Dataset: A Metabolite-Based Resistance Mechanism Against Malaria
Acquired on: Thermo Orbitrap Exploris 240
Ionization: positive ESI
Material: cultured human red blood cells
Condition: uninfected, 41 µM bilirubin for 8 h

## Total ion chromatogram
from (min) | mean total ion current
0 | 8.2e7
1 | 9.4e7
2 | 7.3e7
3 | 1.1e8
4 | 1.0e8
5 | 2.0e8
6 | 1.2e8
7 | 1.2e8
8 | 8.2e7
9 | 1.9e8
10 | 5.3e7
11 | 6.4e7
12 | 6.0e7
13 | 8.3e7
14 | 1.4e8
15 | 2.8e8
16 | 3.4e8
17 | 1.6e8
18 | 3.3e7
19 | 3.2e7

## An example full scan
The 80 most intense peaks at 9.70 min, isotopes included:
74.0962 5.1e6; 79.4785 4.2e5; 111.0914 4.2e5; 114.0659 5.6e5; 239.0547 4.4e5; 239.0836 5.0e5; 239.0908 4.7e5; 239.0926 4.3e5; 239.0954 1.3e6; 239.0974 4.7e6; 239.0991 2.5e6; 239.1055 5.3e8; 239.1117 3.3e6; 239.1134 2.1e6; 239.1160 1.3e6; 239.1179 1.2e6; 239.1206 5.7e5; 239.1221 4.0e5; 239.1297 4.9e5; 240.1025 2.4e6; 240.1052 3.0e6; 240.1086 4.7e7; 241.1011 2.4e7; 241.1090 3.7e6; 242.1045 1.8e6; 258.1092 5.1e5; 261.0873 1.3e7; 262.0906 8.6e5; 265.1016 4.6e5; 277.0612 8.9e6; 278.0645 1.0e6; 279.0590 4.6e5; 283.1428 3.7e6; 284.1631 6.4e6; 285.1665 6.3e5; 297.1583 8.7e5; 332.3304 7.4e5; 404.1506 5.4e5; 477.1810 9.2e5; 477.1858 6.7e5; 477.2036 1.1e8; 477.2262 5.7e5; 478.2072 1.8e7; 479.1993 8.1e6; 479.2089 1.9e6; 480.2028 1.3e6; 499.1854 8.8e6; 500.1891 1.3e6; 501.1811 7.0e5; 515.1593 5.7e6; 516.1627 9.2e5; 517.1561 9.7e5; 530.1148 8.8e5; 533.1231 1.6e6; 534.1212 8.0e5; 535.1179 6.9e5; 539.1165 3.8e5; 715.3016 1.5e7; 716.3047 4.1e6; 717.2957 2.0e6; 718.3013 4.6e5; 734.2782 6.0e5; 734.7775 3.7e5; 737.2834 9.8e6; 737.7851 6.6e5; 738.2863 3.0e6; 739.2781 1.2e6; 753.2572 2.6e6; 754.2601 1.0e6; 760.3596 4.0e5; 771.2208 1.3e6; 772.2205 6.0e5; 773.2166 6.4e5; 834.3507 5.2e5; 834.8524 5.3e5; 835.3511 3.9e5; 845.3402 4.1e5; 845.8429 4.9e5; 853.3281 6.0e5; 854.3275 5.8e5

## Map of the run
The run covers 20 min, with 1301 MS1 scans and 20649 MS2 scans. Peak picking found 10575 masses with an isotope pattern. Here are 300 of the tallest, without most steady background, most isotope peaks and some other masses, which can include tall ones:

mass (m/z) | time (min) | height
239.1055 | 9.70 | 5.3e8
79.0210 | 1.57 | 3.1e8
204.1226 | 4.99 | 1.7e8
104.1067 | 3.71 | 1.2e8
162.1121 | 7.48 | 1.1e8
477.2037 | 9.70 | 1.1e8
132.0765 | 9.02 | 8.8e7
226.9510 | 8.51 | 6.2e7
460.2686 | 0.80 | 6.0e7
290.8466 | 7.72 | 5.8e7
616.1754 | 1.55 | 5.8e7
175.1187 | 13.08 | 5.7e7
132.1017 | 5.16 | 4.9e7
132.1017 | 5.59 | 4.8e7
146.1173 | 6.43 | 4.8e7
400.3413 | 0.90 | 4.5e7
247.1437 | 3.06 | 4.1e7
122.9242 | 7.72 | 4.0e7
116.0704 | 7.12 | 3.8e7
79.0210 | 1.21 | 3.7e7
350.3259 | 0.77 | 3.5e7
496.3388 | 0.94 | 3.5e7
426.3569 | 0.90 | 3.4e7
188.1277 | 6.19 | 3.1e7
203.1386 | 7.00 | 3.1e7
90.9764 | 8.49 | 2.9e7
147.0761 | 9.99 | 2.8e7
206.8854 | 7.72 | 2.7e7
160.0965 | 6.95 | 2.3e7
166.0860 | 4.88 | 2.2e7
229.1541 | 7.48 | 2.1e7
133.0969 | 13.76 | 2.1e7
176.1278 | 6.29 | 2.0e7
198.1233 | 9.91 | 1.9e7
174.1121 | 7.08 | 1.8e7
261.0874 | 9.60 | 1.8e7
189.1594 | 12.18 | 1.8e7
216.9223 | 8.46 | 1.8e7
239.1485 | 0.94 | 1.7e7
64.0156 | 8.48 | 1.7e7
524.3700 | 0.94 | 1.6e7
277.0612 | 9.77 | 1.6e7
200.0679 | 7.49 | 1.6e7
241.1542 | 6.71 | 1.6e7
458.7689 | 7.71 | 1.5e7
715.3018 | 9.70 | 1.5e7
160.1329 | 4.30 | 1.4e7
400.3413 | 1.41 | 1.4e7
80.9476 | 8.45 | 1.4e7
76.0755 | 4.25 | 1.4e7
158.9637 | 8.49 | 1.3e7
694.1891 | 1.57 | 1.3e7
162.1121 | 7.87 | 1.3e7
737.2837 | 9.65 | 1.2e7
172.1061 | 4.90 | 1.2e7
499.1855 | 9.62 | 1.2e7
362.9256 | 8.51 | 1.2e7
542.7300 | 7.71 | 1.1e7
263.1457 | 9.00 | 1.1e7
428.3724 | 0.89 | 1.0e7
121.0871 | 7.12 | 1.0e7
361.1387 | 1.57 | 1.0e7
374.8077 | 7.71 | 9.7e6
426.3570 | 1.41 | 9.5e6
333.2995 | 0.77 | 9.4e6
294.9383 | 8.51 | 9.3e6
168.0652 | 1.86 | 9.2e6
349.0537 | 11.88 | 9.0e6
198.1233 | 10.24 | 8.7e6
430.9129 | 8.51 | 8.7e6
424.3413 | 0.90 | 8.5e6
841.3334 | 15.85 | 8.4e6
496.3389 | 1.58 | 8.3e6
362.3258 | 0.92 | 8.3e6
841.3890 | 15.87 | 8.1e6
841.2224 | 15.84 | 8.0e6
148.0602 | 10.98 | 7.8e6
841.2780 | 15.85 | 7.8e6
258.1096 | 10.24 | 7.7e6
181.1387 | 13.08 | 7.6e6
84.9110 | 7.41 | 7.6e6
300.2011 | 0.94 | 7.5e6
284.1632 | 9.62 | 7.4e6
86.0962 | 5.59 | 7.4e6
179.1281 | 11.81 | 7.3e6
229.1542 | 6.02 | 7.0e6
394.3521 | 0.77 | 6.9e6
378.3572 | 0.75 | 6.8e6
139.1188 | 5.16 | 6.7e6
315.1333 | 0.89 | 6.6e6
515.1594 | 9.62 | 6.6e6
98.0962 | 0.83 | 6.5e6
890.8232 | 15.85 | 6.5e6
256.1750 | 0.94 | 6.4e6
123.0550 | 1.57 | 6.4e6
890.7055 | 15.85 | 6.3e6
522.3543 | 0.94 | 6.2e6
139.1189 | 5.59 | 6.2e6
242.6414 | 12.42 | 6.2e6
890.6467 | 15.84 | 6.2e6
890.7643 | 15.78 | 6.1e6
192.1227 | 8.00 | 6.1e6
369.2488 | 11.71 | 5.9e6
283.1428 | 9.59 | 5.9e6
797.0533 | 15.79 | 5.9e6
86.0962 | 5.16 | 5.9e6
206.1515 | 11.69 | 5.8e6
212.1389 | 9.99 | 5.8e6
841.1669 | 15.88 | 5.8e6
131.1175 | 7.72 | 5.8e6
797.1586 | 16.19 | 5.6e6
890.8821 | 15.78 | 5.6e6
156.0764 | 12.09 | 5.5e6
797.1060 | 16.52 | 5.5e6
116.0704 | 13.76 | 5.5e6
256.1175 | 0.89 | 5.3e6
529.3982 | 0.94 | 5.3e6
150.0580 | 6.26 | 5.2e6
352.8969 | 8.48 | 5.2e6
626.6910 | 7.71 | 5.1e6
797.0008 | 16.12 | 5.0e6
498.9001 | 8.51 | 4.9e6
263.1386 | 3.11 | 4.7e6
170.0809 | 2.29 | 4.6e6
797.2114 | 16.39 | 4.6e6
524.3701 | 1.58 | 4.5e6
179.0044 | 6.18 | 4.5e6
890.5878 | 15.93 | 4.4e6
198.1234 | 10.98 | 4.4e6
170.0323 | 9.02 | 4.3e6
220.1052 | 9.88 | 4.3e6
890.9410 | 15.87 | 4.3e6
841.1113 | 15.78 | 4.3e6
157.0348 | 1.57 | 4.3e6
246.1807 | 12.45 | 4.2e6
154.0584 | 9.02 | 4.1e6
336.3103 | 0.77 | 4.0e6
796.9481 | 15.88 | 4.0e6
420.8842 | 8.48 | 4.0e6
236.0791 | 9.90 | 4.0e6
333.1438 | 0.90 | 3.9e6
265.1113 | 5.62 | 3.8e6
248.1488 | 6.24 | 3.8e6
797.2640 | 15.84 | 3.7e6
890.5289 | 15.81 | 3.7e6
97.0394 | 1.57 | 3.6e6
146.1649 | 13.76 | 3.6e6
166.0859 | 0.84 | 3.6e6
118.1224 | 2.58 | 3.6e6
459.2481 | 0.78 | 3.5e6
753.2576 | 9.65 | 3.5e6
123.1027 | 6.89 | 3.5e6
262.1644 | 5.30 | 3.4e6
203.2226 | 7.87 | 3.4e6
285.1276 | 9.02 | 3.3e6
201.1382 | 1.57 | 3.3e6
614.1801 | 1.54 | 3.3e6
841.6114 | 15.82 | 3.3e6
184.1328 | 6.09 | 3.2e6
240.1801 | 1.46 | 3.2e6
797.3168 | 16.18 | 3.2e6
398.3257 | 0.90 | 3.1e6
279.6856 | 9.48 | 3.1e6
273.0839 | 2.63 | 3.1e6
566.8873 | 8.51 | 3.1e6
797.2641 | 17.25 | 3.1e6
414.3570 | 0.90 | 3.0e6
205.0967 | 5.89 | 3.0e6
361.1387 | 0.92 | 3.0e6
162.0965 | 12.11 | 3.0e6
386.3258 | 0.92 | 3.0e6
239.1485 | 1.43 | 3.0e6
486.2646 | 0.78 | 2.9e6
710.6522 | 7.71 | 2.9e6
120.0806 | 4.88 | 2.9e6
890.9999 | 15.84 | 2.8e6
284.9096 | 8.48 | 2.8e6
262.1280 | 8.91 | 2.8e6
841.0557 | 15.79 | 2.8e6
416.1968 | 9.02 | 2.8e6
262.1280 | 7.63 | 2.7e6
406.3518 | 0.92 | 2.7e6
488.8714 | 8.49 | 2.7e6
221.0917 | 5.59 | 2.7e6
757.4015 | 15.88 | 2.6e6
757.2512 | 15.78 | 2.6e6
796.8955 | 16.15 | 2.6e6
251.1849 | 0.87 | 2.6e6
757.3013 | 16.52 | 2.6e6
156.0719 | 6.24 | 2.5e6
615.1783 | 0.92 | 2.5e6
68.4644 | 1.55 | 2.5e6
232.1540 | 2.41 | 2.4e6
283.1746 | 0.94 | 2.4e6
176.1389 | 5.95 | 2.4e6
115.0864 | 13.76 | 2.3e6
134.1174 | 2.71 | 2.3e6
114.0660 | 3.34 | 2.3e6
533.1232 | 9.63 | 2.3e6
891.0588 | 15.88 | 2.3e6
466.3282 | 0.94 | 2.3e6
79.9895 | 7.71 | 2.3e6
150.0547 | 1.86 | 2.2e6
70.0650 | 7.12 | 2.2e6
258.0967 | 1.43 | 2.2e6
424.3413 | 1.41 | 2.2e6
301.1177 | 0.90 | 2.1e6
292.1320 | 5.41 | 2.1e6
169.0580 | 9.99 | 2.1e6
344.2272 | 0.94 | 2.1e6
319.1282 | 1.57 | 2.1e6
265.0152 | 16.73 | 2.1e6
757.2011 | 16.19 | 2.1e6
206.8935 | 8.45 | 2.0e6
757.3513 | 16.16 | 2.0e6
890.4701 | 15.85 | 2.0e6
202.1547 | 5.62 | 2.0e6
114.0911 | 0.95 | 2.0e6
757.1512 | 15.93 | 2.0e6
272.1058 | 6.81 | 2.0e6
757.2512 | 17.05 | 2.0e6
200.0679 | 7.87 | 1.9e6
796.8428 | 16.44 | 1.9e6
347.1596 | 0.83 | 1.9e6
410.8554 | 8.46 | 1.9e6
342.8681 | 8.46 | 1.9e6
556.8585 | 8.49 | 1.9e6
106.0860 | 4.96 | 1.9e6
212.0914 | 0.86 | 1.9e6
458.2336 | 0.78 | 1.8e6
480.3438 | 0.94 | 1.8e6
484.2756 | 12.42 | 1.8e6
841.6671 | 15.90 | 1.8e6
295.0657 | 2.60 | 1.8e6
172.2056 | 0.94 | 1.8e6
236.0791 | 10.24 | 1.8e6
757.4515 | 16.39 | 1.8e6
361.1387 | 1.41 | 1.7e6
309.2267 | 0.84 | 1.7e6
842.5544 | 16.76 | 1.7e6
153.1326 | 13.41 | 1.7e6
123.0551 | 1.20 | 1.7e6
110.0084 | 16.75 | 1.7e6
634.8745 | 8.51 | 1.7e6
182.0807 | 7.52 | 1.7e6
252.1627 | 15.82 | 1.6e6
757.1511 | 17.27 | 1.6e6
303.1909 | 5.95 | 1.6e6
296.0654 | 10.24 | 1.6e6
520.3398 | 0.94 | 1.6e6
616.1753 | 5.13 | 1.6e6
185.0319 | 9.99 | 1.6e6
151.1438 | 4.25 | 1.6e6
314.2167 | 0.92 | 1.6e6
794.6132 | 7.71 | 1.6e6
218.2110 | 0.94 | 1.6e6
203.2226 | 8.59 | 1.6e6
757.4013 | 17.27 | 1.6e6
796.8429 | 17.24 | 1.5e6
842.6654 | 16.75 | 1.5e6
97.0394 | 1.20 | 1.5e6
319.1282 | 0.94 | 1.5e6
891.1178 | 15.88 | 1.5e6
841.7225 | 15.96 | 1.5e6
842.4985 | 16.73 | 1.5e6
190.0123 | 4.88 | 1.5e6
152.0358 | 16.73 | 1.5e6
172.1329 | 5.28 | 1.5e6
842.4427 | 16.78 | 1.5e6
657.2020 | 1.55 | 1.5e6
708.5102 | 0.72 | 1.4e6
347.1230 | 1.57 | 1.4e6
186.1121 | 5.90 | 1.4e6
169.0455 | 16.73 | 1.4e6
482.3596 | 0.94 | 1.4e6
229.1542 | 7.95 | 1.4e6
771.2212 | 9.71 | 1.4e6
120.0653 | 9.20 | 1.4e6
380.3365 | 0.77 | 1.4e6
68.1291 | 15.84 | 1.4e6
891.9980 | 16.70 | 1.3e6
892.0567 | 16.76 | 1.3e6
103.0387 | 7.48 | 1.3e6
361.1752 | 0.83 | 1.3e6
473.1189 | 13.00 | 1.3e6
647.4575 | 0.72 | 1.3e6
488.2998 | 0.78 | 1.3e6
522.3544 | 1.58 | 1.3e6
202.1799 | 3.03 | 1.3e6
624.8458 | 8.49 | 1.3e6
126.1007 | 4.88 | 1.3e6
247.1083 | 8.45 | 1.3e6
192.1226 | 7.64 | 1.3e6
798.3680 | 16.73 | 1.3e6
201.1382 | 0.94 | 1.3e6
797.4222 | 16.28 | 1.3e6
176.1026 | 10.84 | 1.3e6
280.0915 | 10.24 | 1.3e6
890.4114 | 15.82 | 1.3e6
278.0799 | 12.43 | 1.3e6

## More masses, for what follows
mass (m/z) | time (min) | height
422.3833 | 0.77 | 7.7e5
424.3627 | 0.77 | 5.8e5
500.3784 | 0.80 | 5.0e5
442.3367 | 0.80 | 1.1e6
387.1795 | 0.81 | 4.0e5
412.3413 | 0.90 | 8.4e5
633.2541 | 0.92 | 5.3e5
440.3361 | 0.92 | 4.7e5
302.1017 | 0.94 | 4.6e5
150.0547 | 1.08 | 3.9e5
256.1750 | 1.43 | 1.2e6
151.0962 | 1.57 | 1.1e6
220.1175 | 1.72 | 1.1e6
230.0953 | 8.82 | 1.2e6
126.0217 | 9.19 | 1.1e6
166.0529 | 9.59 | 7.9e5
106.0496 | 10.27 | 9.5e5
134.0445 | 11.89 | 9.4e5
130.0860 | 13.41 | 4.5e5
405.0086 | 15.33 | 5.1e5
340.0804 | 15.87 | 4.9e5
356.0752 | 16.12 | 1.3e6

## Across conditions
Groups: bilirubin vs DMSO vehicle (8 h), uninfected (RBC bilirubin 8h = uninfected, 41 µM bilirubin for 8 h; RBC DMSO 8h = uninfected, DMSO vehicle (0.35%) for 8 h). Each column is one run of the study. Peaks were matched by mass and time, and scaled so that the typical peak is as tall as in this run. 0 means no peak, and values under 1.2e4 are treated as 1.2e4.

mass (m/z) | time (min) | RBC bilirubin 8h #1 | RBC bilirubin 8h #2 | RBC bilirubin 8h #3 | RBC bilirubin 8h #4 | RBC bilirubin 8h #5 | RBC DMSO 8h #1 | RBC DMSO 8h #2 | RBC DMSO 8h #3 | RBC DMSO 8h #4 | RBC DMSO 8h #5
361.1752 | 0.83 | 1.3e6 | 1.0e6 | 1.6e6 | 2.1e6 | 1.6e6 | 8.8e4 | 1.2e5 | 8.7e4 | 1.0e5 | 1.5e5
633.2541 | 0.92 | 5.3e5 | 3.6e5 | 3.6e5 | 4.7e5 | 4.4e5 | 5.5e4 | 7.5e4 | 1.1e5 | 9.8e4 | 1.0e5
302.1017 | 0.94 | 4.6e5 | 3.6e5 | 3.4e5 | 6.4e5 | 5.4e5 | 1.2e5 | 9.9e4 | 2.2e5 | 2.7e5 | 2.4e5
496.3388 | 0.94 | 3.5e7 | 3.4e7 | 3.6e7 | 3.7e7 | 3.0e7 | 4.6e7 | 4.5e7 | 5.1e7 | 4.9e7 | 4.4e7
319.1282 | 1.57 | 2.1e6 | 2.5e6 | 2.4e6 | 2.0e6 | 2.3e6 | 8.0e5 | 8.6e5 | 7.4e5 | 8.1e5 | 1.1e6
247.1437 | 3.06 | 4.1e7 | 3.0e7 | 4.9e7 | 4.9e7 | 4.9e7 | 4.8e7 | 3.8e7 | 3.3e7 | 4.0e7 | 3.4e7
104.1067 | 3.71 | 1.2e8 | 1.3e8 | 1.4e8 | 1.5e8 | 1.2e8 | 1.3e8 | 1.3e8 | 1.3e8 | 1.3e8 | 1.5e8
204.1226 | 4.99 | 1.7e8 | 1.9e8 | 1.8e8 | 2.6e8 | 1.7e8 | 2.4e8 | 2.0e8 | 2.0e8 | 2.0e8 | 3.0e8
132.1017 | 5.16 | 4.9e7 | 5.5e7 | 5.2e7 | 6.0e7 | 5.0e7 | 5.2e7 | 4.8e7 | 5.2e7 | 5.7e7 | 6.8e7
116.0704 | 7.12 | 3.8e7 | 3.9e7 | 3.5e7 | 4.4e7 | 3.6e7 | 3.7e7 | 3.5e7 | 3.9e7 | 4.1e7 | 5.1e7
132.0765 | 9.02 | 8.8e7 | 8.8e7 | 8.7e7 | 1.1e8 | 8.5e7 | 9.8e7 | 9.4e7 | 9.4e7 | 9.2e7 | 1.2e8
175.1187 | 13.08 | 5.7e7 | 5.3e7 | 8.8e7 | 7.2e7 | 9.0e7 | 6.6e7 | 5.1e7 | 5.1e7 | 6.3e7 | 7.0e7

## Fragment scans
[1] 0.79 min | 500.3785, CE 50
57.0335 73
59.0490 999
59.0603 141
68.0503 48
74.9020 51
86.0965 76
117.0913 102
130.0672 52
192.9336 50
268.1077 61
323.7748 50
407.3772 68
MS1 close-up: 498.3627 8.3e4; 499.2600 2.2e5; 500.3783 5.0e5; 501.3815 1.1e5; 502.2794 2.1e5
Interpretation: Tentatively PPG (8), CC(O)COC(C)COC(C)COC(C)COC(C)COC(C)COC(C)COC(C)CO (C24H50O9, [M+NH4]+). This scan alone may not settle the call.
Chance of each structure for C24H50O9 [M+NH4]+:
- 0.51 PPG (8), CC(O)COC(C)COC(C)COC(C)COC(C)COC(C)COC(C)COC(C)CO
- 0.49 none of these
Peaks:
- 57.0335 = C3H5O+
- 59.0490 = C3H7O+
- 117.0913 = C6H13O2+

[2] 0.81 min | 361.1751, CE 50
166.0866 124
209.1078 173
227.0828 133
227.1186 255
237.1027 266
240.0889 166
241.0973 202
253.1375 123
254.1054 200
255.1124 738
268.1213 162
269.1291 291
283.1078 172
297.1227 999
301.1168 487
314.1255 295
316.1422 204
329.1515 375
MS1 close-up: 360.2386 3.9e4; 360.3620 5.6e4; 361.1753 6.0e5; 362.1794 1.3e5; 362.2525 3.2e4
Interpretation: C19H25N2O5+; most likely C19H24N2O5 as [M+H]+. No structure assigned.
Peaks:
- 166.0866 = C9H12NO2+ (loss of C10H13NO3)
- 209.1078 = C14H13N2+ (loss of C5H12O5)
- 240.0889 = C14H12N2O2+•
- 241.0973 = C14H13N2O2+ (loss of C5H12O3)
- 254.1054 = C15H14N2O2+•
- 255.1124 = C15H15N2O2+ (loss of C4H10O3)
- 268.1213 = C16H16N2O2+•
- 269.1291 = C16H17N2O2+ (loss of C3H8O3)
- 283.1078 = C16H15N2O3+
- 297.1227 = C17H17N2O3+
- 314.1255 = C17H18N2O4+•
- 316.1422 = C17H20N2O4+•

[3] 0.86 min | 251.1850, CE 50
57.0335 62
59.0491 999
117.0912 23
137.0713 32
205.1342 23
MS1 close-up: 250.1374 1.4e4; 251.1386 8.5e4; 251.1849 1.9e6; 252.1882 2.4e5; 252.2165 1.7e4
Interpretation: Tentatively Tetrapropylene glycol, CC(O)COC(C)COC(C)COC(C)CO (C12H26O5, [M+H]+).
Chance of each structure for C12H26O5 [M+H]+:
- 0.52 Tetrapropylene glycol, CC(O)COC(C)COC(C)COC(C)CO
- 0.07 CC(O)COCC(C)OC(C)COCC(C)O
- 0.06 1-[2-[2-(2-hydroxypropoxy)propoxy]propoxy]propan-2-ol, CC(O)COCC(C)OCC(C)OCC(C)O
- 0.04 3-[3-[3-(3-hydroxypropoxy)propoxy]propoxy]propan-1-ol, OCCCOCCCOCCCOCCCO
- 0.31 none of these
Peaks:
- 57.0335 = C3H5O+
- 59.0491 = C3H7O+ (loss of C9H20O4)

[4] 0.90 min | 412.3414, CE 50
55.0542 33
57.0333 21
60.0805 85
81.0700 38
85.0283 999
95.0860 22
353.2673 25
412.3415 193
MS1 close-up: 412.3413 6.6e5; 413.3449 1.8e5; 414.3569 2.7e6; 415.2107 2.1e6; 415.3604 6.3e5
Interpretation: [M+H]+ of CAR 17:1, C24H45NO4 (rule-based lipid annotation).
Peaks:
- 60.0805 = C3H10N+
- 85.0283 = C4H5O2+
- 412.3415 = precursor

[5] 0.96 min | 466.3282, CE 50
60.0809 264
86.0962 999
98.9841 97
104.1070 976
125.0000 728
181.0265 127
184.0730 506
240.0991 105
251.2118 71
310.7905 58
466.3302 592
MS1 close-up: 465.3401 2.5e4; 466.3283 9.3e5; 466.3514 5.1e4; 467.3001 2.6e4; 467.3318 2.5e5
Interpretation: [M+H]+ of LPC O-15:1, C23H48NO6P.
Peaks:
- 60.0809 = C3H10N+
- 86.0962 = C5H12N+
- 98.9841 = H4O4P+
- 104.1070 = C5H14NO+
- 125.0000 = C2H6O4P+
- 181.0265 = C5H10O5P+
- 184.0730 = C5H15NO4P+
- 240.0991 = C8H19NO5P+
- 466.3302 = precursor

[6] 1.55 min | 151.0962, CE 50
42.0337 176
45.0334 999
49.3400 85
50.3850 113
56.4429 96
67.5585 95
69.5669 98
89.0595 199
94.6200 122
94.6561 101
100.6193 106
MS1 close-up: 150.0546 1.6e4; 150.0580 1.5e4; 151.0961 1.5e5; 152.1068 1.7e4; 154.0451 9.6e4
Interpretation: Tentatively Triethylene glycol, OCCOCCOCCO (C6H14O4, [M+H]+).
Chance of each structure for C6H14O4 [M+H]+:
- 0.55 Triethylene glycol, OCCOCCOCCO
- 0.45 none of these
Peaks:
- 45.0334 = C2H5O+ (loss of C4H10O3)
- 89.0595 = C4H9O2+ (loss of C2H6O2)

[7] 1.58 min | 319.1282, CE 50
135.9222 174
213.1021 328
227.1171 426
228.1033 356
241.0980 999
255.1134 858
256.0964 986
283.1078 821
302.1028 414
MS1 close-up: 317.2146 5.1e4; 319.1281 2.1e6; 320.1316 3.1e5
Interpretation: C16H19N2O5+; most likely C16H18N2O5 as [M+H]+. No structure assigned.
Chance of each structure for C16H18N2O5 [M+H]+:
- 0.08 C=CC1=C(C)C(=O)NC1(O)C=C1NC(=O)C(CCC(=O)O)=C1C
- 0.06 C=CC1=C(C)C(O)(C=C2NC(=O)C(CCC(=O)O)=C2C)NC1=O
- 0.86 none of these
Peaks:
- 213.1021 = C13H13N2O+ (loss of C3H6O4)
- 227.1171 = C14H15N2O+ (loss of C2H4O4)
- 255.1134 = C15H15N2O2+ (loss of CH2O2 + H2O)
- 256.0964 = C15H14NO3+ (loss of CH5NO2)
- 283.1078 = C16H15N2O3+ (loss of 2 H2O)
- 302.1028 = C16H16NO5+ (loss of NH3)

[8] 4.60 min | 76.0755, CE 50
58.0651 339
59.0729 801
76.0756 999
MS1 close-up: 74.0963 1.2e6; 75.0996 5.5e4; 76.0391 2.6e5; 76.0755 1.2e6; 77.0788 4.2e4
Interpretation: Trimethylamine N-oxide, C[N+](C)(C)[O-]; C3H9NO, [M+H]+. No standard was run. Class: Organonitrogen compounds.
Chance of each structure for C3H9NO [M+H]+:
- 0.90 Trimethylamine N-oxide, C[N+](C)(C)[O-]
- 0.10 none of these
Peaks:
- 58.0651 = C3H8N+ (loss of H2O)
- 76.0756 = precursor

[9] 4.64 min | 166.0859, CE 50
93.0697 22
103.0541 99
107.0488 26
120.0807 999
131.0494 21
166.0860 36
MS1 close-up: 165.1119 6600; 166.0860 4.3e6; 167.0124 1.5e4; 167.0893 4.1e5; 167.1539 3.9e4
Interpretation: [M+H]+ of Phenylalanine (C9H11NO2); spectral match. NC(Cc1ccccc1)C(=O)O.
Peaks:
- 93.0697 = C7H9+ (loss of C2H3NO2)
- 103.0541 = C8H7+ (loss of CH5NO2)
- 107.0488 = C7H7O+ (loss of C2H5NO)
- 120.0807 = C8H10N+ (loss of CH2O2)
- 131.0494 = C9H7O+ (loss of H2O + NH3)
- 166.0860 = precursor

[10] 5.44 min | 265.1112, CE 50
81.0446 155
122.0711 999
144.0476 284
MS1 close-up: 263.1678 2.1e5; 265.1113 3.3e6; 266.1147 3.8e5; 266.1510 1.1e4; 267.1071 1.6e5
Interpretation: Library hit: Thiamine; C12H17N4OS; [M]+; Cc1ncc(C[n+]2csc(CCO)c2C)c(=N)[nH]1.
Peaks:
- 81.0446 = C4H5N2+ (loss of C8H12N2OS)
- 122.0711 = C6H8N3+ (piece *Cc1cnc(C)[nH]c1=N)
- 144.0476 = C6H10NOS+ (loss of C6H7N3)

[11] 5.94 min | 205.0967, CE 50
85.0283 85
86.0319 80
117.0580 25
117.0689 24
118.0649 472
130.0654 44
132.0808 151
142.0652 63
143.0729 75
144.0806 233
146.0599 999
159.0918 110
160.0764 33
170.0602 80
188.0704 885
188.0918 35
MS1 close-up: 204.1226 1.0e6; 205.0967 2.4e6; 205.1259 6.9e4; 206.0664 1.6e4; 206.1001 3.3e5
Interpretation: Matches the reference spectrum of Tryptophan. Formula C11H12N2O2, ion [M+H]+, structure NC(Cc1c[nH]c2ccccc12)C(=O)O.
Peaks:
- 117.0689 = C9H9+ (loss of C2H4N2O2)
- 118.0649 = C8H8N+ (piece *c1c[nH]c2ccccc12)
- 130.0654 = C9H8N+ indolylmethyl (quinolinium)
- 132.0808 = C9H10N+ (piece *Cc1c[nH]c2ccccc12)
- 142.0652 = C10H8N+ (loss of CH5NO2)
- 144.0806 = C10H10N+ (loss of CH3NO2)
- 146.0599 = C9H8NO+ (loss of C2H5NO)
- 159.0918 = C10H11N2+ tryptophan immonium
- 160.0764 = C10H10NO+ (loss of CH3NO)
- 170.0602 = C11H8NO+ (loss of H2O + NH3)
- 188.0704 = C11H10NO2+ (loss of NH3)

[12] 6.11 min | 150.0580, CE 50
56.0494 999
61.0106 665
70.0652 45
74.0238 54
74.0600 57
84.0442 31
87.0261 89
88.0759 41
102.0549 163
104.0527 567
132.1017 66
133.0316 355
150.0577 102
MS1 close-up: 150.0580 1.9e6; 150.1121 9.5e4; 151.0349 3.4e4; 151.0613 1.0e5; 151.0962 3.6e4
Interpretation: [M+H]+ of Methionine (C5H11NO2S); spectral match. CSCCC(N)C(=O)O.
Peaks:
- 56.0494 = C3H6N+ (loss of C2H6O2S)
- 61.0106 = C2H5S+ (loss of C3H7NO2)
- 74.0238 = C2H4NO2+ (loss of C3H8S)
- 74.0600 = C3H8NO+ (loss of C2H4OS)
- 84.0442 = C4H6NO+
- 87.0261 = C4H7S+ (loss of CH5NO2)
- 102.0549 = C4H8NO2+ (loss of CH4S)
- 104.0527 = C4H10NS+ (loss of CH2O2)
- 133.0316 = C5H9O2S+ (loss of NH3)
- 150.0577 = precursor

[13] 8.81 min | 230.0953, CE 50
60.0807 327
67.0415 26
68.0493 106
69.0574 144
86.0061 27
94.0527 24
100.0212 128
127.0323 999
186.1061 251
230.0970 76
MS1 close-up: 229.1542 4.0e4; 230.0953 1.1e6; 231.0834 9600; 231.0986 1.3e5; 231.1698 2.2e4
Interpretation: Level 2: Ergothioneine | C9H15N3O2S | [M+H]+ | C[N+](C)(C)C(Cc1c[nH]c(=S)[nH]1)C(=O)[O-].
Peaks:
- 60.0807 = C3H10N+ protonated trimethylamine
- 68.0493 = C4H6N+ (loss of C5H10N2O2S)
- 86.0061 = C3H4NS+ (loss of C6H12N2O2)
- 100.0212 = C4H6NS+ (loss of C5H10N2O2)
- 127.0323 = C5H7N2S+ (loss of C4H9NO2)
- 186.1061 = C8H16N3S+ (loss of CO2)
- 230.0970 = precursor

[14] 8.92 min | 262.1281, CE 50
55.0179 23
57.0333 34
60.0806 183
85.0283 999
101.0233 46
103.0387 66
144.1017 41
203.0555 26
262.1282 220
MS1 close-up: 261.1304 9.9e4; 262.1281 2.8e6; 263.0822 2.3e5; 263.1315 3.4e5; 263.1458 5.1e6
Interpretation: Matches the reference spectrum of CAR 4:1;O2: C11H19NO6, ion [M+H]+. Only the carbons, unsaturation and extra oxygens of the chain are known.
Peaks:
- 57.0333 = C3H5O+
- 60.0806 = C3H10N+
- 85.0283 = C4H5O2+ (loss of C7H15NO4)
- 101.0233 = C4H5O3+ (loss of C7H15NO3)
- 103.0387 = C4H7O3+ (loss of C7H13NO3)
- 144.1017 = C7H14NO2+ (loss of C4H6O4)
- 203.0555 = C8H11O6+ (loss of C3H9N)
- 262.1282 = precursor

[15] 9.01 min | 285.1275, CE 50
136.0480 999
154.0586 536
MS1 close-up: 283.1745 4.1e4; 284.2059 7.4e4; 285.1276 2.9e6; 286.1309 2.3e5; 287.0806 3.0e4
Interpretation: Tentatively Creatine, CN(CC(=O)O)C(=N)N (C4H9N3O2, [2M+Na]+). Class: Carboxylic acids and derivatives. This ion alone may not settle the call.
Peaks:
- 136.0480 = C4H7N3NaO+ (loss of C4H11N3O3)
- 154.0586 = C4H9N3NaO2+ (loss of C4H9N3O2)

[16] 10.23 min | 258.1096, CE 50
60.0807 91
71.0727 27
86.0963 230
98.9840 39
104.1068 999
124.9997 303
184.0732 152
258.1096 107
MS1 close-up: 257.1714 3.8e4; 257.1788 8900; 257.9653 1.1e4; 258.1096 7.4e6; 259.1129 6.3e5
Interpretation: Neutral formula C8H20NO6P ([M+H]+); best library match Glycero-3-phosphocholine, SMILES [O-]P(=O)(OCC[N+](C)(C)C)OCC(O)CO.
Peaks:
- 60.0807 = C3H10N+ (loss of C5H11O6P)
- 86.0963 = C5H12N+ (loss of C3H9O6P)
- 98.9840 = H4O4P+ (loss of C8H17NO2)
- 104.1068 = C5H14NO+ (loss of C3H7O5P)
- 124.9997 = C2H6O4P+ (loss of C6H15NO2)
- 184.0732 = C5H15NO4P+ (loss of C3H6O2)
- 258.1096 = precursor

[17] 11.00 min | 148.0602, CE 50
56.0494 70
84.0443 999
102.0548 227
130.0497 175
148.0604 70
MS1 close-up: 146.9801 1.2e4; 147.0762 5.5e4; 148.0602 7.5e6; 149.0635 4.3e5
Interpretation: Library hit: glutamic acid; C5H9NO4; [M+H]+; NC(CCC(=O)O)C(=O)O.
Peaks:
- 56.0494 = C3H6N+ (loss of C2H4O4)
- 84.0443 = C4H6NO+ (loss of CH2O2 + H2O)
- 102.0548 = C4H8NO2+ (loss of CH2O2)
- 130.0497 = C5H8NO3+ (loss of H2O)
- 148.0604 = precursor

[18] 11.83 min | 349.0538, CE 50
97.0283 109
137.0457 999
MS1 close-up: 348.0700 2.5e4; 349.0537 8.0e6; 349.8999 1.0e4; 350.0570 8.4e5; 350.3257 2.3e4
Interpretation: [M+H]+, C10H13N4O8P, O=P(O)(O)OCC1OC(n2cnc3c(O)ncnc32)C(O)C1O, Inosine-5'-monophosphate [level 2].
Peaks:
- 97.0283 = C5H5O2+
- 137.0457 = C5H5N4O+ (piece *n1cnc2c(O)ncnc21)

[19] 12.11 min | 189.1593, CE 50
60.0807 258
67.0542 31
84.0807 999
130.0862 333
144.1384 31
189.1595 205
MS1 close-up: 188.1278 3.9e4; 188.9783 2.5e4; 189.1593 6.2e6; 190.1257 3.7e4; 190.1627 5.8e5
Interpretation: Putatively Nepsilon,nepsilon,nepsilon-trimethyllysine (C9H20N2O2, [M+H]+): [N+](C)(C)(C)CCCCC(N)C(=O)[O-].
Peaks:
- 60.0807 = C3H10N+ protonated trimethylamine
- 67.0542 = C5H7+
- 84.0807 = C5H10N+ (loss of C4H11NO2)
- 130.0862 = C6H12NO2+ (loss of C3H9N)
- 144.1384 = C8H18NO+ (loss of CH3NO)
- 189.1595 = precursor

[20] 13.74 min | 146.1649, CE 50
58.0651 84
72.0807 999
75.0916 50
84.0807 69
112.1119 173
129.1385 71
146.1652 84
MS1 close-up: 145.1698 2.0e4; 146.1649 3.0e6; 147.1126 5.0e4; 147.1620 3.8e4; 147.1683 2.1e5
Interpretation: spermidine, C7H19N3, [M+H]+, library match (level 2). SMILES NCCCCNCCCN.
Peaks:
- 58.0651 = C3H8N+ (loss of C4H12N2)
- 72.0807 = C4H10N+ (piece *CCCCN)
- 75.0916 = C3H11N2+ (loss of C4H9N)
- 129.1385 = C7H17N2+ (loss of NH3)
- 146.1652 = precursor

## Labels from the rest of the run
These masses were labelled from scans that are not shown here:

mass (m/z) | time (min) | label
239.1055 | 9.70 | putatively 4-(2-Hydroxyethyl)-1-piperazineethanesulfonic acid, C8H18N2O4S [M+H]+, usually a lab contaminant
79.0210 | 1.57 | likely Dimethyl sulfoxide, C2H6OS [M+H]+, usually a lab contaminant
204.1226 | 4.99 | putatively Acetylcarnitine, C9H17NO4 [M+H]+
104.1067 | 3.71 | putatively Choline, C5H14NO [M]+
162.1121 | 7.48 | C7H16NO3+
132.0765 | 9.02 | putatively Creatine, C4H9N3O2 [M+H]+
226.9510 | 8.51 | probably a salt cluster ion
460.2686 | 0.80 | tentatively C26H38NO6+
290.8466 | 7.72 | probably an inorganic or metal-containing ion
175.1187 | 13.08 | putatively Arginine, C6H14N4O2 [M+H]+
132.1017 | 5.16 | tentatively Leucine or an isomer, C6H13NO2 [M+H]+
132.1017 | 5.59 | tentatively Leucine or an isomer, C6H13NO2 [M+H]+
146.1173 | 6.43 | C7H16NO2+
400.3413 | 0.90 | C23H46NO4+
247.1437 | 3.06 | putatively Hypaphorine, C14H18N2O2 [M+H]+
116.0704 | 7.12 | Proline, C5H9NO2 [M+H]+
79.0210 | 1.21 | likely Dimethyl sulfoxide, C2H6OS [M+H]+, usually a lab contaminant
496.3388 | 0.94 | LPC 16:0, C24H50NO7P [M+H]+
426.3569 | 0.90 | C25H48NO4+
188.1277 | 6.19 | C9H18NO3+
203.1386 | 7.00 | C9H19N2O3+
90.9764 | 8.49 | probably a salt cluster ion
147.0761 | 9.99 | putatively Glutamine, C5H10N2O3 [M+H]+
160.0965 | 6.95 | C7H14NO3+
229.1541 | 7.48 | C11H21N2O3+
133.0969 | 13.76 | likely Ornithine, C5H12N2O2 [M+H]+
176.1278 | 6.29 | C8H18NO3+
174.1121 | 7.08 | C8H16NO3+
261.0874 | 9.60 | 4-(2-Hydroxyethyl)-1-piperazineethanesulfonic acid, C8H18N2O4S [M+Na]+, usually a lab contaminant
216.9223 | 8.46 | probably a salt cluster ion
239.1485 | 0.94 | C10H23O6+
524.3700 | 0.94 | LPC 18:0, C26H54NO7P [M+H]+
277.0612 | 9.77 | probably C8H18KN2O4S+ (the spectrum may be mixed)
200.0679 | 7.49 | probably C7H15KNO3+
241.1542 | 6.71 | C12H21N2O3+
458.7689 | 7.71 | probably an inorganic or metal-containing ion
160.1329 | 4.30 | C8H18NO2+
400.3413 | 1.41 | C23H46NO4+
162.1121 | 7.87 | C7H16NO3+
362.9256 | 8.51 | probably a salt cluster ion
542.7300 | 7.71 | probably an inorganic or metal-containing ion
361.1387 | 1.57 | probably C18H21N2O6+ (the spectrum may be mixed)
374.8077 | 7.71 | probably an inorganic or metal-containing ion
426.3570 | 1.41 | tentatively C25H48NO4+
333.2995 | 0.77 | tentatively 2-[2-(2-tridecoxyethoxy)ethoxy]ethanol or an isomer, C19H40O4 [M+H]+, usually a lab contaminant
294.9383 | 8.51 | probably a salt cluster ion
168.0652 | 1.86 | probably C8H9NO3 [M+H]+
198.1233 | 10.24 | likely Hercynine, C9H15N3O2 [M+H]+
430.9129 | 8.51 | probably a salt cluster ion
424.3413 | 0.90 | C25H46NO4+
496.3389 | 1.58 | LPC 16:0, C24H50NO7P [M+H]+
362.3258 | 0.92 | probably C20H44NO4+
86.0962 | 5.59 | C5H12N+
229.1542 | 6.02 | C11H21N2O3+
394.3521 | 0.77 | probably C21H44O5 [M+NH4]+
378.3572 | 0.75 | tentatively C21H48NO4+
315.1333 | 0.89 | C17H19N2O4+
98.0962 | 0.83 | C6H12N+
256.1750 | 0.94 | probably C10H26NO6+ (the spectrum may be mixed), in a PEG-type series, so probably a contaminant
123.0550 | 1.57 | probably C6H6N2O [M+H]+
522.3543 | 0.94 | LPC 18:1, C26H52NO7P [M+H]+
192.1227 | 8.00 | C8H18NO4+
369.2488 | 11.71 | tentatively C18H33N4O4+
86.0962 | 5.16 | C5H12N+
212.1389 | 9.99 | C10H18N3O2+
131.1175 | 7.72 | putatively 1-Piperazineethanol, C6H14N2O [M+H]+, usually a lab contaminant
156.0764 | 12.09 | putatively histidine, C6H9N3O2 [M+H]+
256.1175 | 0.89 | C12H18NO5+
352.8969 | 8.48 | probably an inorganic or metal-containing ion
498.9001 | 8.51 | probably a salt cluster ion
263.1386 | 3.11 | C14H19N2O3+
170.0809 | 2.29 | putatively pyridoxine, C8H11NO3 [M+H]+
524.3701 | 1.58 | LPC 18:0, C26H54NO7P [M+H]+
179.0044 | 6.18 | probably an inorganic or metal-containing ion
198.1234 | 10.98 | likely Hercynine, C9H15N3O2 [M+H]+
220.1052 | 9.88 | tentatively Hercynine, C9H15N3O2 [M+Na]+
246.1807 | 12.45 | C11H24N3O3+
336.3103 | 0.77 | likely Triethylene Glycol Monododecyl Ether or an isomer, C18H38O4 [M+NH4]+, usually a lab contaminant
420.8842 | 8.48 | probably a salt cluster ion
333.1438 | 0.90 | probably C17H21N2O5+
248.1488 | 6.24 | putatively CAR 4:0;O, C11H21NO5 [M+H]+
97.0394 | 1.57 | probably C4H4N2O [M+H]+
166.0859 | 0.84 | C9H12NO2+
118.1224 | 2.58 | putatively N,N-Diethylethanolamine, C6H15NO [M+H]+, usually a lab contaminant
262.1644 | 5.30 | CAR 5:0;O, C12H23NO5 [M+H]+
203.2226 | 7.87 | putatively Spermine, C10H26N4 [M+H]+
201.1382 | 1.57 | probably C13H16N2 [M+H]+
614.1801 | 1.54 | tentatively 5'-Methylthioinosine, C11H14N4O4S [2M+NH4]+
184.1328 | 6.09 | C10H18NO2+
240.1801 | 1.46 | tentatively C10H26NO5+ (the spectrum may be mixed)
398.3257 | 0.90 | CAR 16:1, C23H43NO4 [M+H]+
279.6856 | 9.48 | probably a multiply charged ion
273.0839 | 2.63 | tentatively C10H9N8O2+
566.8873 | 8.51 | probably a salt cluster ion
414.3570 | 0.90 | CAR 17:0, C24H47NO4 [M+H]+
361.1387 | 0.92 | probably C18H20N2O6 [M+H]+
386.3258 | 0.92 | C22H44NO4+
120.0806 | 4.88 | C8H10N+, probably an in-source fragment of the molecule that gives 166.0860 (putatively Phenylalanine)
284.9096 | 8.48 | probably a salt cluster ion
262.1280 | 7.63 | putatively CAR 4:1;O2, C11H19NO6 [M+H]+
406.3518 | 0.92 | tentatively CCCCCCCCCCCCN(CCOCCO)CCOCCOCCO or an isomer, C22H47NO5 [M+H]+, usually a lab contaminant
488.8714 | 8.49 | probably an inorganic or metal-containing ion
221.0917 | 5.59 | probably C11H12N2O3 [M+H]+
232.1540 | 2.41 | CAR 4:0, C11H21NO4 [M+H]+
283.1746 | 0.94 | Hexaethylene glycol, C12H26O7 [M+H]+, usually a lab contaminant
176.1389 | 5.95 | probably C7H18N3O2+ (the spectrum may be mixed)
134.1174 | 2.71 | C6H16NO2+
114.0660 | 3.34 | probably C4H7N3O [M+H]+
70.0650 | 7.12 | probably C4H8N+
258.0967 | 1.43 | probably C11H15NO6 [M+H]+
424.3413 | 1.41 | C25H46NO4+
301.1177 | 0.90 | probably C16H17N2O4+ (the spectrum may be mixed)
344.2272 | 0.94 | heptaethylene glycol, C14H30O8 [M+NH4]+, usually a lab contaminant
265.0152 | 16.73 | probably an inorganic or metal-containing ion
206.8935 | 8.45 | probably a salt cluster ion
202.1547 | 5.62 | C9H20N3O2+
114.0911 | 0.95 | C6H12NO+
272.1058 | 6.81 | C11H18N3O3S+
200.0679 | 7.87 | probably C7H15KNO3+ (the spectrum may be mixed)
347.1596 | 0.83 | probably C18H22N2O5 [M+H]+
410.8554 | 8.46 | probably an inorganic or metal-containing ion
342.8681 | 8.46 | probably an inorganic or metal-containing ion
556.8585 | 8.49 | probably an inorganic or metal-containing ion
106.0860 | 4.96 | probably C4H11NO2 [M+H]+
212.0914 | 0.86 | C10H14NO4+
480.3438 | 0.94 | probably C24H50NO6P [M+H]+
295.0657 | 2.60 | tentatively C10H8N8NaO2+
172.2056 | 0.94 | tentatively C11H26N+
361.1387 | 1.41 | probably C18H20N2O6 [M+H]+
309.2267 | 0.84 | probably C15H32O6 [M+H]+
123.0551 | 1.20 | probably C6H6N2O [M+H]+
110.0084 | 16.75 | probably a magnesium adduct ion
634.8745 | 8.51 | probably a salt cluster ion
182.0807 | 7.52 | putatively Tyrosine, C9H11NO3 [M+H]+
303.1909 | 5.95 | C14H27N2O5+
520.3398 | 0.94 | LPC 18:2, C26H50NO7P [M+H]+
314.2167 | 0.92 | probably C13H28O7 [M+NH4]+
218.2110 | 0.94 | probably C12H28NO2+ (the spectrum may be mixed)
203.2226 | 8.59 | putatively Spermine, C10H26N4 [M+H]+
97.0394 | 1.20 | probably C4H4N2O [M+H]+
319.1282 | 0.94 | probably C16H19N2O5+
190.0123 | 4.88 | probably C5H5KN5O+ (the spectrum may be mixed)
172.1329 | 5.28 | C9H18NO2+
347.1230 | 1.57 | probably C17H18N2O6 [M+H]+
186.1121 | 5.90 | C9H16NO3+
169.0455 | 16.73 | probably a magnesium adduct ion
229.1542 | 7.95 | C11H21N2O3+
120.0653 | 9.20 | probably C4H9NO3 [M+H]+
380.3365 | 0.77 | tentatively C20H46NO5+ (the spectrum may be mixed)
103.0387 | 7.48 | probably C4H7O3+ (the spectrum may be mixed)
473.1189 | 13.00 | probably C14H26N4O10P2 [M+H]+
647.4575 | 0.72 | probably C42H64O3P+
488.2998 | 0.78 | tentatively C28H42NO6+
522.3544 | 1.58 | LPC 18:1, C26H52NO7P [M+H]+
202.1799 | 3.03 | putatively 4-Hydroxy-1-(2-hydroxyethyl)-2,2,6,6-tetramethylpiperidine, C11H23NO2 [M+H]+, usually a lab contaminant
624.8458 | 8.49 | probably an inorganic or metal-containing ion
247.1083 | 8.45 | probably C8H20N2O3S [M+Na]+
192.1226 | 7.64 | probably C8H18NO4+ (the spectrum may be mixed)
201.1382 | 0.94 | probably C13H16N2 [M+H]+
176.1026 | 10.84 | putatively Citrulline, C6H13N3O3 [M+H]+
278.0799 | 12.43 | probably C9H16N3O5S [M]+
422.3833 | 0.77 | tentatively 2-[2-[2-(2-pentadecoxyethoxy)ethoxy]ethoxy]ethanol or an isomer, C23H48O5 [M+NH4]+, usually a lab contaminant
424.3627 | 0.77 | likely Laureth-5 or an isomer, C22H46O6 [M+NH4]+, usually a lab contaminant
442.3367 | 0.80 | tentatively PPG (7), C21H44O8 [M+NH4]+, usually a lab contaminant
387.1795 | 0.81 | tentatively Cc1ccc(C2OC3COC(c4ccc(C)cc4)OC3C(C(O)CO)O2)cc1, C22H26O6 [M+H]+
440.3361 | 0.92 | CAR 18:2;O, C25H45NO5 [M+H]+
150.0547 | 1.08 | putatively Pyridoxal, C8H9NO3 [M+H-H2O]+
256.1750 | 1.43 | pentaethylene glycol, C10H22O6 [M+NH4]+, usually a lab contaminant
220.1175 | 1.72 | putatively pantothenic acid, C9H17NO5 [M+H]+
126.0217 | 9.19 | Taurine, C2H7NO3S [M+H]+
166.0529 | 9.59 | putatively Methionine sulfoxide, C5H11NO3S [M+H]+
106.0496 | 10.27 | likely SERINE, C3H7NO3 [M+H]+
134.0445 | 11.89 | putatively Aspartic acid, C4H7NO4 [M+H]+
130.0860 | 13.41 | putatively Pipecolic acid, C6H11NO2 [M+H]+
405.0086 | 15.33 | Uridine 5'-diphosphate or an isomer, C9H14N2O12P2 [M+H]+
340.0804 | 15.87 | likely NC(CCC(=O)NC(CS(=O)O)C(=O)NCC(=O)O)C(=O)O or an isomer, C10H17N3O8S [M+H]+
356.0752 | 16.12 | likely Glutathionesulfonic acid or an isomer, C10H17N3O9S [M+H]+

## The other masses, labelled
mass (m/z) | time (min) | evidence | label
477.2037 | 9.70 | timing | probably [2M+H]+ of the molecule that gives 239.1055 (C8H18N2O4S), usually a lab contaminant
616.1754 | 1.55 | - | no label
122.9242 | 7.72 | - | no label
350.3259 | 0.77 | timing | probably [M+NH4]+ of the molecule that gives 333.2995 (tentatively 2-[2-(2-tridecoxyethoxy)ethoxy]ethanol or an isomer), usually a lab contaminant
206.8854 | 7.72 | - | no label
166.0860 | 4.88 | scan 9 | putatively Phenylalanine, C9H11NO2 [M+H]+
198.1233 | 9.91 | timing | probably [M+H]+ of the molecule that gives 220.1052 (tentatively Hercynine)
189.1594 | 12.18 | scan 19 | putatively Nepsilon,nepsilon,nepsilon-trimethyllysine, C9H20N2O2 [M+H]+
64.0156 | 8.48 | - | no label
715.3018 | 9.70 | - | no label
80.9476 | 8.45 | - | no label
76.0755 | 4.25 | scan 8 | Trimethylamine N-oxide, C3H9NO [M+H]+
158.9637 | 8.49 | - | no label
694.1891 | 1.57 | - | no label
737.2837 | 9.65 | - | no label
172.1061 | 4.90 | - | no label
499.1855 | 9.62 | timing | probably [2M+Na]+ of the molecule that gives 261.0874 (C8H18N2O4S), usually a lab contaminant
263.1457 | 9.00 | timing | probably [2M+H]+ of the molecule that gives 132.0765 (putatively Creatine)
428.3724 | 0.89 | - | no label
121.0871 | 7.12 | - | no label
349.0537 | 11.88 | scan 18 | putatively Inosine-5'-monophosphate, C10H13N4O8P [M+H]+
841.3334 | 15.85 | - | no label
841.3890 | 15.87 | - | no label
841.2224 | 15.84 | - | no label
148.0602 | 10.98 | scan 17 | putatively glutamic acid, C5H9NO4 [M+H]+
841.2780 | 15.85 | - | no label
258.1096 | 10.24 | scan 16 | putatively Glycero-3-phosphocholine, C8H20NO6P [M+H]+
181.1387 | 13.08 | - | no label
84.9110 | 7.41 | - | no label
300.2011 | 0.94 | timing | probably [M+NH4]+ of the molecule that gives 283.1746 (Hexaethylene glycol), usually a lab contaminant
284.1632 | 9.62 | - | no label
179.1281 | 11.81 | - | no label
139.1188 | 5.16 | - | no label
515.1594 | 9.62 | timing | probably [2M+K]+ of the molecule that gives 261.0874 (C8H18N2O4S), usually a lab contaminant
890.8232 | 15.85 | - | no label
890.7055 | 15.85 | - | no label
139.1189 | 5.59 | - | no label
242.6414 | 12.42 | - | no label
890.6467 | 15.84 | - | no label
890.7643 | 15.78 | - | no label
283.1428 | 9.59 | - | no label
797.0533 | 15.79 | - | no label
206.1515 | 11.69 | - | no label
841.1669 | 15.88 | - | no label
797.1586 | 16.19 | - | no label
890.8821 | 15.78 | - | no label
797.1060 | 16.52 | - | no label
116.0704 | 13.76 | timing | probably [M+H-NH3]+ of the molecule that gives 133.0969 (likely Ornithine)
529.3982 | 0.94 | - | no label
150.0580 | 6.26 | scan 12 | putatively Methionine, C5H11NO2S [M+H]+
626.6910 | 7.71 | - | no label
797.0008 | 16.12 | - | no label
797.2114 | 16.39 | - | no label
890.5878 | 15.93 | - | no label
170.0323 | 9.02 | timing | probably [M+K]+ of the molecule that gives 132.0765 (putatively Creatine)
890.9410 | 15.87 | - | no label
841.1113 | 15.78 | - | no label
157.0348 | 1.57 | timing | probably [2M+H]+ of the molecule that gives 79.0210 (likely Dimethyl sulfoxide), usually a lab contaminant
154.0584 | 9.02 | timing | probably [M+Na]+ of the molecule that gives 132.0765 (putatively Creatine)
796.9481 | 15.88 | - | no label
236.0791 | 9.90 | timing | probably [M+K]+ of the molecule that gives 220.1052 (tentatively Hercynine)
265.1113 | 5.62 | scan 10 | putatively Thiamine, C12H17N4OS [M]+
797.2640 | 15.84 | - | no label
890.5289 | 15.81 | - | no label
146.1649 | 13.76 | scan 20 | putatively spermidine, C7H19N3 [M+H]+
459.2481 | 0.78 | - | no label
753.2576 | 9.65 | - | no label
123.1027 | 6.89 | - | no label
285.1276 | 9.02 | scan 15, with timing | probably [2M+Na]+ of the molecule that gives 132.0765 (putatively Creatine)
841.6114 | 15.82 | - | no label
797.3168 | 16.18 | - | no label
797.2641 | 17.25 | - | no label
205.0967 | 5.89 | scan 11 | putatively Tryptophan, C11H12N2O2 [M+H]+
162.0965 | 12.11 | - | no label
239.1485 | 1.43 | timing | probably [M+H]+ of the molecule that gives 256.1750 (pentaethylene glycol), usually a lab contaminant
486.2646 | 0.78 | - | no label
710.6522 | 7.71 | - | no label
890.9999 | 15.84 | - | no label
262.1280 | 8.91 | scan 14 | putatively CAR 4:1;O2, C11H19NO6 [M+H]+
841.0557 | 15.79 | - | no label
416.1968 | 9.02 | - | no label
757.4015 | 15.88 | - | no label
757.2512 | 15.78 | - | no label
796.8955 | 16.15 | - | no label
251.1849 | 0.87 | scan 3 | tentatively Tetrapropylene glycol, C12H26O5 [M+H]+, usually a lab contaminant
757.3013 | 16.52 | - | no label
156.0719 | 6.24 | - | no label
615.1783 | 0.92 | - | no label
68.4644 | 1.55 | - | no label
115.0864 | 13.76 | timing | probably [M+H-H2O]+ of the molecule that gives 133.0969 (likely Ornithine)
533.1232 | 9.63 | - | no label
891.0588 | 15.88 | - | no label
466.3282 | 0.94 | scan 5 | LPC O-15:1, C23H48NO6P [M+H]+
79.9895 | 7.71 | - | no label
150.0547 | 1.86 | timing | probably [M+H-H2O]+ of the molecule that gives 168.0652 (C8H9NO3)
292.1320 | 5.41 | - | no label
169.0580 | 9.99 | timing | probably [M+Na]+ of the molecule that gives 147.0761 (putatively Glutamine)
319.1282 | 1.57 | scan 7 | probably C16H18N2O5 [M+H]+
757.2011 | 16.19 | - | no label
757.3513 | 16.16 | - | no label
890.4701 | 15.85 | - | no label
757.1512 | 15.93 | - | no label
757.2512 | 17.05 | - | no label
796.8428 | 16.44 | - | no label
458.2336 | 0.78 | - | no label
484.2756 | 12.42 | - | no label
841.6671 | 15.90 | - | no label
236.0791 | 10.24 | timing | probably [M+K]+ of the molecule that gives 198.1233 (likely Hercynine)
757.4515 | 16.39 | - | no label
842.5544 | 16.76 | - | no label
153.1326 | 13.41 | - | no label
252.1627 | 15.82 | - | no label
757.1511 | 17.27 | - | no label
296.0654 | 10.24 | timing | probably [M+K]+ of the molecule that gives 258.1096 (putatively Glycero-3-phosphocholine)
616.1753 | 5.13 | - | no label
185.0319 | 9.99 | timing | probably [M+K]+ of the molecule that gives 147.0761 (putatively Glutamine)
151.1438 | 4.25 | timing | probably [2M+H]+ of the molecule that gives 76.0755 (Trimethylamine N-oxide)
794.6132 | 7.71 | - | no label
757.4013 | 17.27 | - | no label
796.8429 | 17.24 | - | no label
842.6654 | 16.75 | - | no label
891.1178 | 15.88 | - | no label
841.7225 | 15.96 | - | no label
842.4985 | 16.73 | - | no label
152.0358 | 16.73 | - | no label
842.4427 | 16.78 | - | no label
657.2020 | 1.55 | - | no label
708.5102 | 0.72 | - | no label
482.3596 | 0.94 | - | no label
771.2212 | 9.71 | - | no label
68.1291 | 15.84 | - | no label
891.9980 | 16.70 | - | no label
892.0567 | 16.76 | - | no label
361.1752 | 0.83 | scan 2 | probably C19H24N2O5 [M+H]+
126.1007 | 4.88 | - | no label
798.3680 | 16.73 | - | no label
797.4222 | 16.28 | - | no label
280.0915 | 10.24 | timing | probably [M+Na]+ of the molecule that gives 258.1096 (putatively Glycero-3-phosphocholine)
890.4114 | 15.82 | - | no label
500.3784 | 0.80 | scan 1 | tentatively PPG (8), C24H50O9 [M+NH4]+, usually a lab contaminant
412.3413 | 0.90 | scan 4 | CAR 17:1, C24H45NO4 [M+H]+
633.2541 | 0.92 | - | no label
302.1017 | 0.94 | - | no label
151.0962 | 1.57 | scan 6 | tentatively Triethylene glycol, C6H14O4 [M+H]+, usually a lab contaminant
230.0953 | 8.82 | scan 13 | putatively Ergothioneine, C9H15N3O2S [M+H]+

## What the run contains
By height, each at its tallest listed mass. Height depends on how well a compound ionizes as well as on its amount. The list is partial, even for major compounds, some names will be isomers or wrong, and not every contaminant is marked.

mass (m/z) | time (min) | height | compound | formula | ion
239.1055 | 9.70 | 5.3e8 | putatively 4-(2-Hydroxyethyl)-1-piperazineethanesulfonic acid, usually a lab contaminant | C8H18N2O4S | [M+H]+
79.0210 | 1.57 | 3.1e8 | likely Dimethyl sulfoxide, usually a lab contaminant | C2H6OS | [M+H]+
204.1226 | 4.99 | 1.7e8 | putatively Acetylcarnitine | C9H17NO4 | [M+H]+
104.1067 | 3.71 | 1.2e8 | putatively Choline | C5H14NO | [M]+
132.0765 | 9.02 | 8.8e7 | putatively Creatine | C4H9N3O2 | [M+H]+
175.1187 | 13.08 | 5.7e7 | putatively Arginine | C6H14N4O2 | [M+H]+
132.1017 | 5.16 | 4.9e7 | tentatively Leucine or an isomer | C6H13NO2 | [M+H]+
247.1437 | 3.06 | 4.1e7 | putatively Hypaphorine | C14H18N2O2 | [M+H]+
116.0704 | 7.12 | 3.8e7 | Proline | C5H9NO2 | [M+H]+
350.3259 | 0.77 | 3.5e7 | tentatively 2-[2-(2-tridecoxyethoxy)ethoxy]ethanol or an isomer, usually a lab contaminant | C19H40O4 | probably [M+NH4]+
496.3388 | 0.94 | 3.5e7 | LPC 16:0 | C24H50NO7P | [M+H]+
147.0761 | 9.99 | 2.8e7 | putatively Glutamine | C5H10N2O3 | [M+H]+
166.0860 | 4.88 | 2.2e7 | putatively Phenylalanine | C9H11NO2 | [M+H]+
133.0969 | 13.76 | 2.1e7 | likely Ornithine | C5H12N2O2 | [M+H]+
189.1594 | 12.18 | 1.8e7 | putatively Nepsilon,nepsilon,nepsilon-trimethyllysine | C9H20N2O2 | [M+H]+
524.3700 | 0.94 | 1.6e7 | LPC 18:0 | C26H54NO7P | [M+H]+
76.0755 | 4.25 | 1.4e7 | Trimethylamine N-oxide | C3H9NO | [M+H]+
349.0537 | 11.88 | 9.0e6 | putatively Inosine-5'-monophosphate | C10H13N4O8P | [M+H]+
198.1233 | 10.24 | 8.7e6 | likely Hercynine | C9H15N3O2 | [M+H]+
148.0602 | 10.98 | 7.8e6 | putatively glutamic acid | C5H9NO4 | [M+H]+
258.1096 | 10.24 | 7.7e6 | putatively Glycero-3-phosphocholine | C8H20NO6P | [M+H]+
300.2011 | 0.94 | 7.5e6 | Hexaethylene glycol, usually a lab contaminant | C12H26O7 | probably [M+NH4]+
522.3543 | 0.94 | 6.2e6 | LPC 18:1 | C26H52NO7P | [M+H]+
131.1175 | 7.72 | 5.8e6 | putatively 1-Piperazineethanol, usually a lab contaminant | C6H14N2O | [M+H]+
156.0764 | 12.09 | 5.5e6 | putatively histidine | C6H9N3O2 | [M+H]+
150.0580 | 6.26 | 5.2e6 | putatively Methionine | C5H11NO2S | [M+H]+
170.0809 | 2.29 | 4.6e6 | putatively pyridoxine | C8H11NO3 | [M+H]+
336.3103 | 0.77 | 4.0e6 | likely Triethylene Glycol Monododecyl Ether or an isomer, usually a lab contaminant | C18H38O4 | [M+NH4]+
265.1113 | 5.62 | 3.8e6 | putatively Thiamine | C12H17N4OS | [M]+
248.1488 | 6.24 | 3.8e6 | putatively CAR 4:0;O | C11H21NO5 | [M+H]+
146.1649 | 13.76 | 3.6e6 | putatively spermidine | C7H19N3 | [M+H]+
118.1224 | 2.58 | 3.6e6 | putatively N,N-Diethylethanolamine, usually a lab contaminant | C6H15NO | [M+H]+
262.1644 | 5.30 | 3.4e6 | CAR 5:0;O | C12H23NO5 | [M+H]+
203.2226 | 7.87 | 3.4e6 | putatively Spermine | C10H26N4 | [M+H]+
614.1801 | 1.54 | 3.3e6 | tentatively 5'-Methylthioinosine | C11H14N4O4S | [2M+NH4]+
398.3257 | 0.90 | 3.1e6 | CAR 16:1 | C23H43NO4 | [M+H]+
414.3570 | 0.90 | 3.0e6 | CAR 17:0 | C24H47NO4 | [M+H]+
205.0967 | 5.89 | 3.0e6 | putatively Tryptophan | C11H12N2O2 | [M+H]+
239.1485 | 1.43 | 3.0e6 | pentaethylene glycol, usually a lab contaminant | C10H22O6 | probably [M+H]+
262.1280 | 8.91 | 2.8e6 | putatively CAR 4:1;O2 | C11H19NO6 | [M+H]+
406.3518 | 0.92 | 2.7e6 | tentatively CCCCCCCCCCCCN(CCOCCO)CCOCCOCCO or an isomer, usually a lab contaminant | C22H47NO5 | [M+H]+
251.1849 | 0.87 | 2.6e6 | tentatively Tetrapropylene glycol, usually a lab contaminant | C12H26O5 | [M+H]+
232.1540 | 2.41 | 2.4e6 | CAR 4:0 | C11H21NO4 | [M+H]+
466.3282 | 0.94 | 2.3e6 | LPC O-15:1 | C23H48NO6P | [M+H]+
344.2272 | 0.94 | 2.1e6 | heptaethylene glycol, usually a lab contaminant | C14H30O8 | [M+NH4]+
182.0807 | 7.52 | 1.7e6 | putatively Tyrosine | C9H11NO3 | [M+H]+
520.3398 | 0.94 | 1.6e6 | LPC 18:2 | C26H50NO7P | [M+H]+
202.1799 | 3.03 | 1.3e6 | putatively 4-Hydroxy-1-(2-hydroxyethyl)-2,2,6,6-tetramethylpiperidine, usually a lab contaminant | C11H23NO2 | [M+H]+
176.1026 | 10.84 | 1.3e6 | putatively Citrulline | C6H13N3O3 | [M+H]+
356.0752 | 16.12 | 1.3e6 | likely Glutathionesulfonic acid or an isomer | C10H17N3O9S | [M+H]+
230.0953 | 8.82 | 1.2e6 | putatively Ergothioneine | C9H15N3O2S | [M+H]+
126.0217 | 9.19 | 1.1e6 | Taurine | C2H7NO3S | [M+H]+
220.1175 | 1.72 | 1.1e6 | putatively pantothenic acid | C9H17NO5 | [M+H]+
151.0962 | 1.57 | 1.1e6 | tentatively Triethylene glycol, usually a lab contaminant | C6H14O4 | [M+H]+
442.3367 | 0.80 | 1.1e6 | tentatively PPG (7), usually a lab contaminant | C21H44O8 | [M+NH4]+
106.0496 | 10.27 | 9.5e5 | likely SERINE | C3H7NO3 | [M+H]+
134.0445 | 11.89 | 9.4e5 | putatively Aspartic acid | C4H7NO4 | [M+H]+
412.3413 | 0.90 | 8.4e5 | CAR 17:1 | C24H45NO4 | [M+H]+
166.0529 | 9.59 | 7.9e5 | putatively Methionine sulfoxide | C5H11NO3S | [M+H]+
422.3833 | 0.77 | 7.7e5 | tentatively 2-[2-[2-(2-pentadecoxyethoxy)ethoxy]ethoxy]ethanol or an isomer, usually a lab contaminant | C23H48O5 | [M+NH4]+
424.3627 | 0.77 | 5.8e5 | likely Laureth-5 or an isomer, usually a lab contaminant | C22H46O6 | [M+NH4]+
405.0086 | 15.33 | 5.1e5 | Uridine 5'-diphosphate or an isomer | C9H14N2O12P2 | [M+H]+
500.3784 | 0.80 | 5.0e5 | tentatively PPG (8), usually a lab contaminant | C24H50O9 | [M+NH4]+
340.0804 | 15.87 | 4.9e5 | likely NC(CCC(=O)NC(CS(=O)O)C(=O)NCC(=O)O)C(=O)O or an isomer | C10H17N3O8S | [M+H]+
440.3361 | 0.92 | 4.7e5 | CAR 18:2;O | C25H45NO5 | [M+H]+
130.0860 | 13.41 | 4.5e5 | putatively Pipecolic acid | C6H11NO2 | [M+H]+
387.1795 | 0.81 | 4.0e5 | tentatively Cc1ccc(C2OC3COC(c4ccc(C)cc4)OC3C(C(O)CO)O2)cc1 | C22H26O6 | [M+H]+
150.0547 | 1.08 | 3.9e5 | putatively Pyridoxal | C8H9NO3 | [M+H-H2O]+

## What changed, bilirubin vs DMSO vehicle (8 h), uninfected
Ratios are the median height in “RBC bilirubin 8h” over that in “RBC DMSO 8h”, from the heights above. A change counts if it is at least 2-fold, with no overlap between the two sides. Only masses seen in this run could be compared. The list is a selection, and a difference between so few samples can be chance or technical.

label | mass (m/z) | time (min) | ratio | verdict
probably C19H24N2O5 [M+H]+ | 361.1752 | 0.83 | 16 | higher in RBC bilirubin 8h
no label | 633.2541 | 0.92 | 4.5 | higher in RBC bilirubin 8h
probably C16H18N2O5 [M+H]+ | 319.1282 | 1.57 | 2.8 | higher in RBC bilirubin 8h
no label | 302.1017 | 0.94 | 2.1 | higher in RBC bilirubin 8h
putatively Hypaphorine, C14H18N2O2 [M+H]+ | 247.1437 | 3.06 | 1.3 | no clear change
putatively Arginine, C6H14N4O2 [M+H]+ | 175.1187 | 13.08 | 1.1 | no clear change
putatively Choline, C5H14NO [M]+ | 104.1067 | 3.71 | 1 | no clear change
tentatively Leucine or an isomer, C6H13NO2 [M+H]+ | 132.1017 | 5.16 | 1 | no clear change
Proline, C5H9NO2 [M+H]+ | 116.0704 | 7.12 | 0.97 | no clear change
putatively Creatine, C4H9N3O2 [M+H]+ | 132.0765 | 9.02 | 0.94 | no clear change
putatively Acetylcarnitine, C9H17NO4 [M+H]+ | 204.1226 | 4.99 | 0.9 | no clear change
LPC 16:0, C24H50NO7P [M+H]+ | 496.3388 | 0.94 | 0.76 | no clear change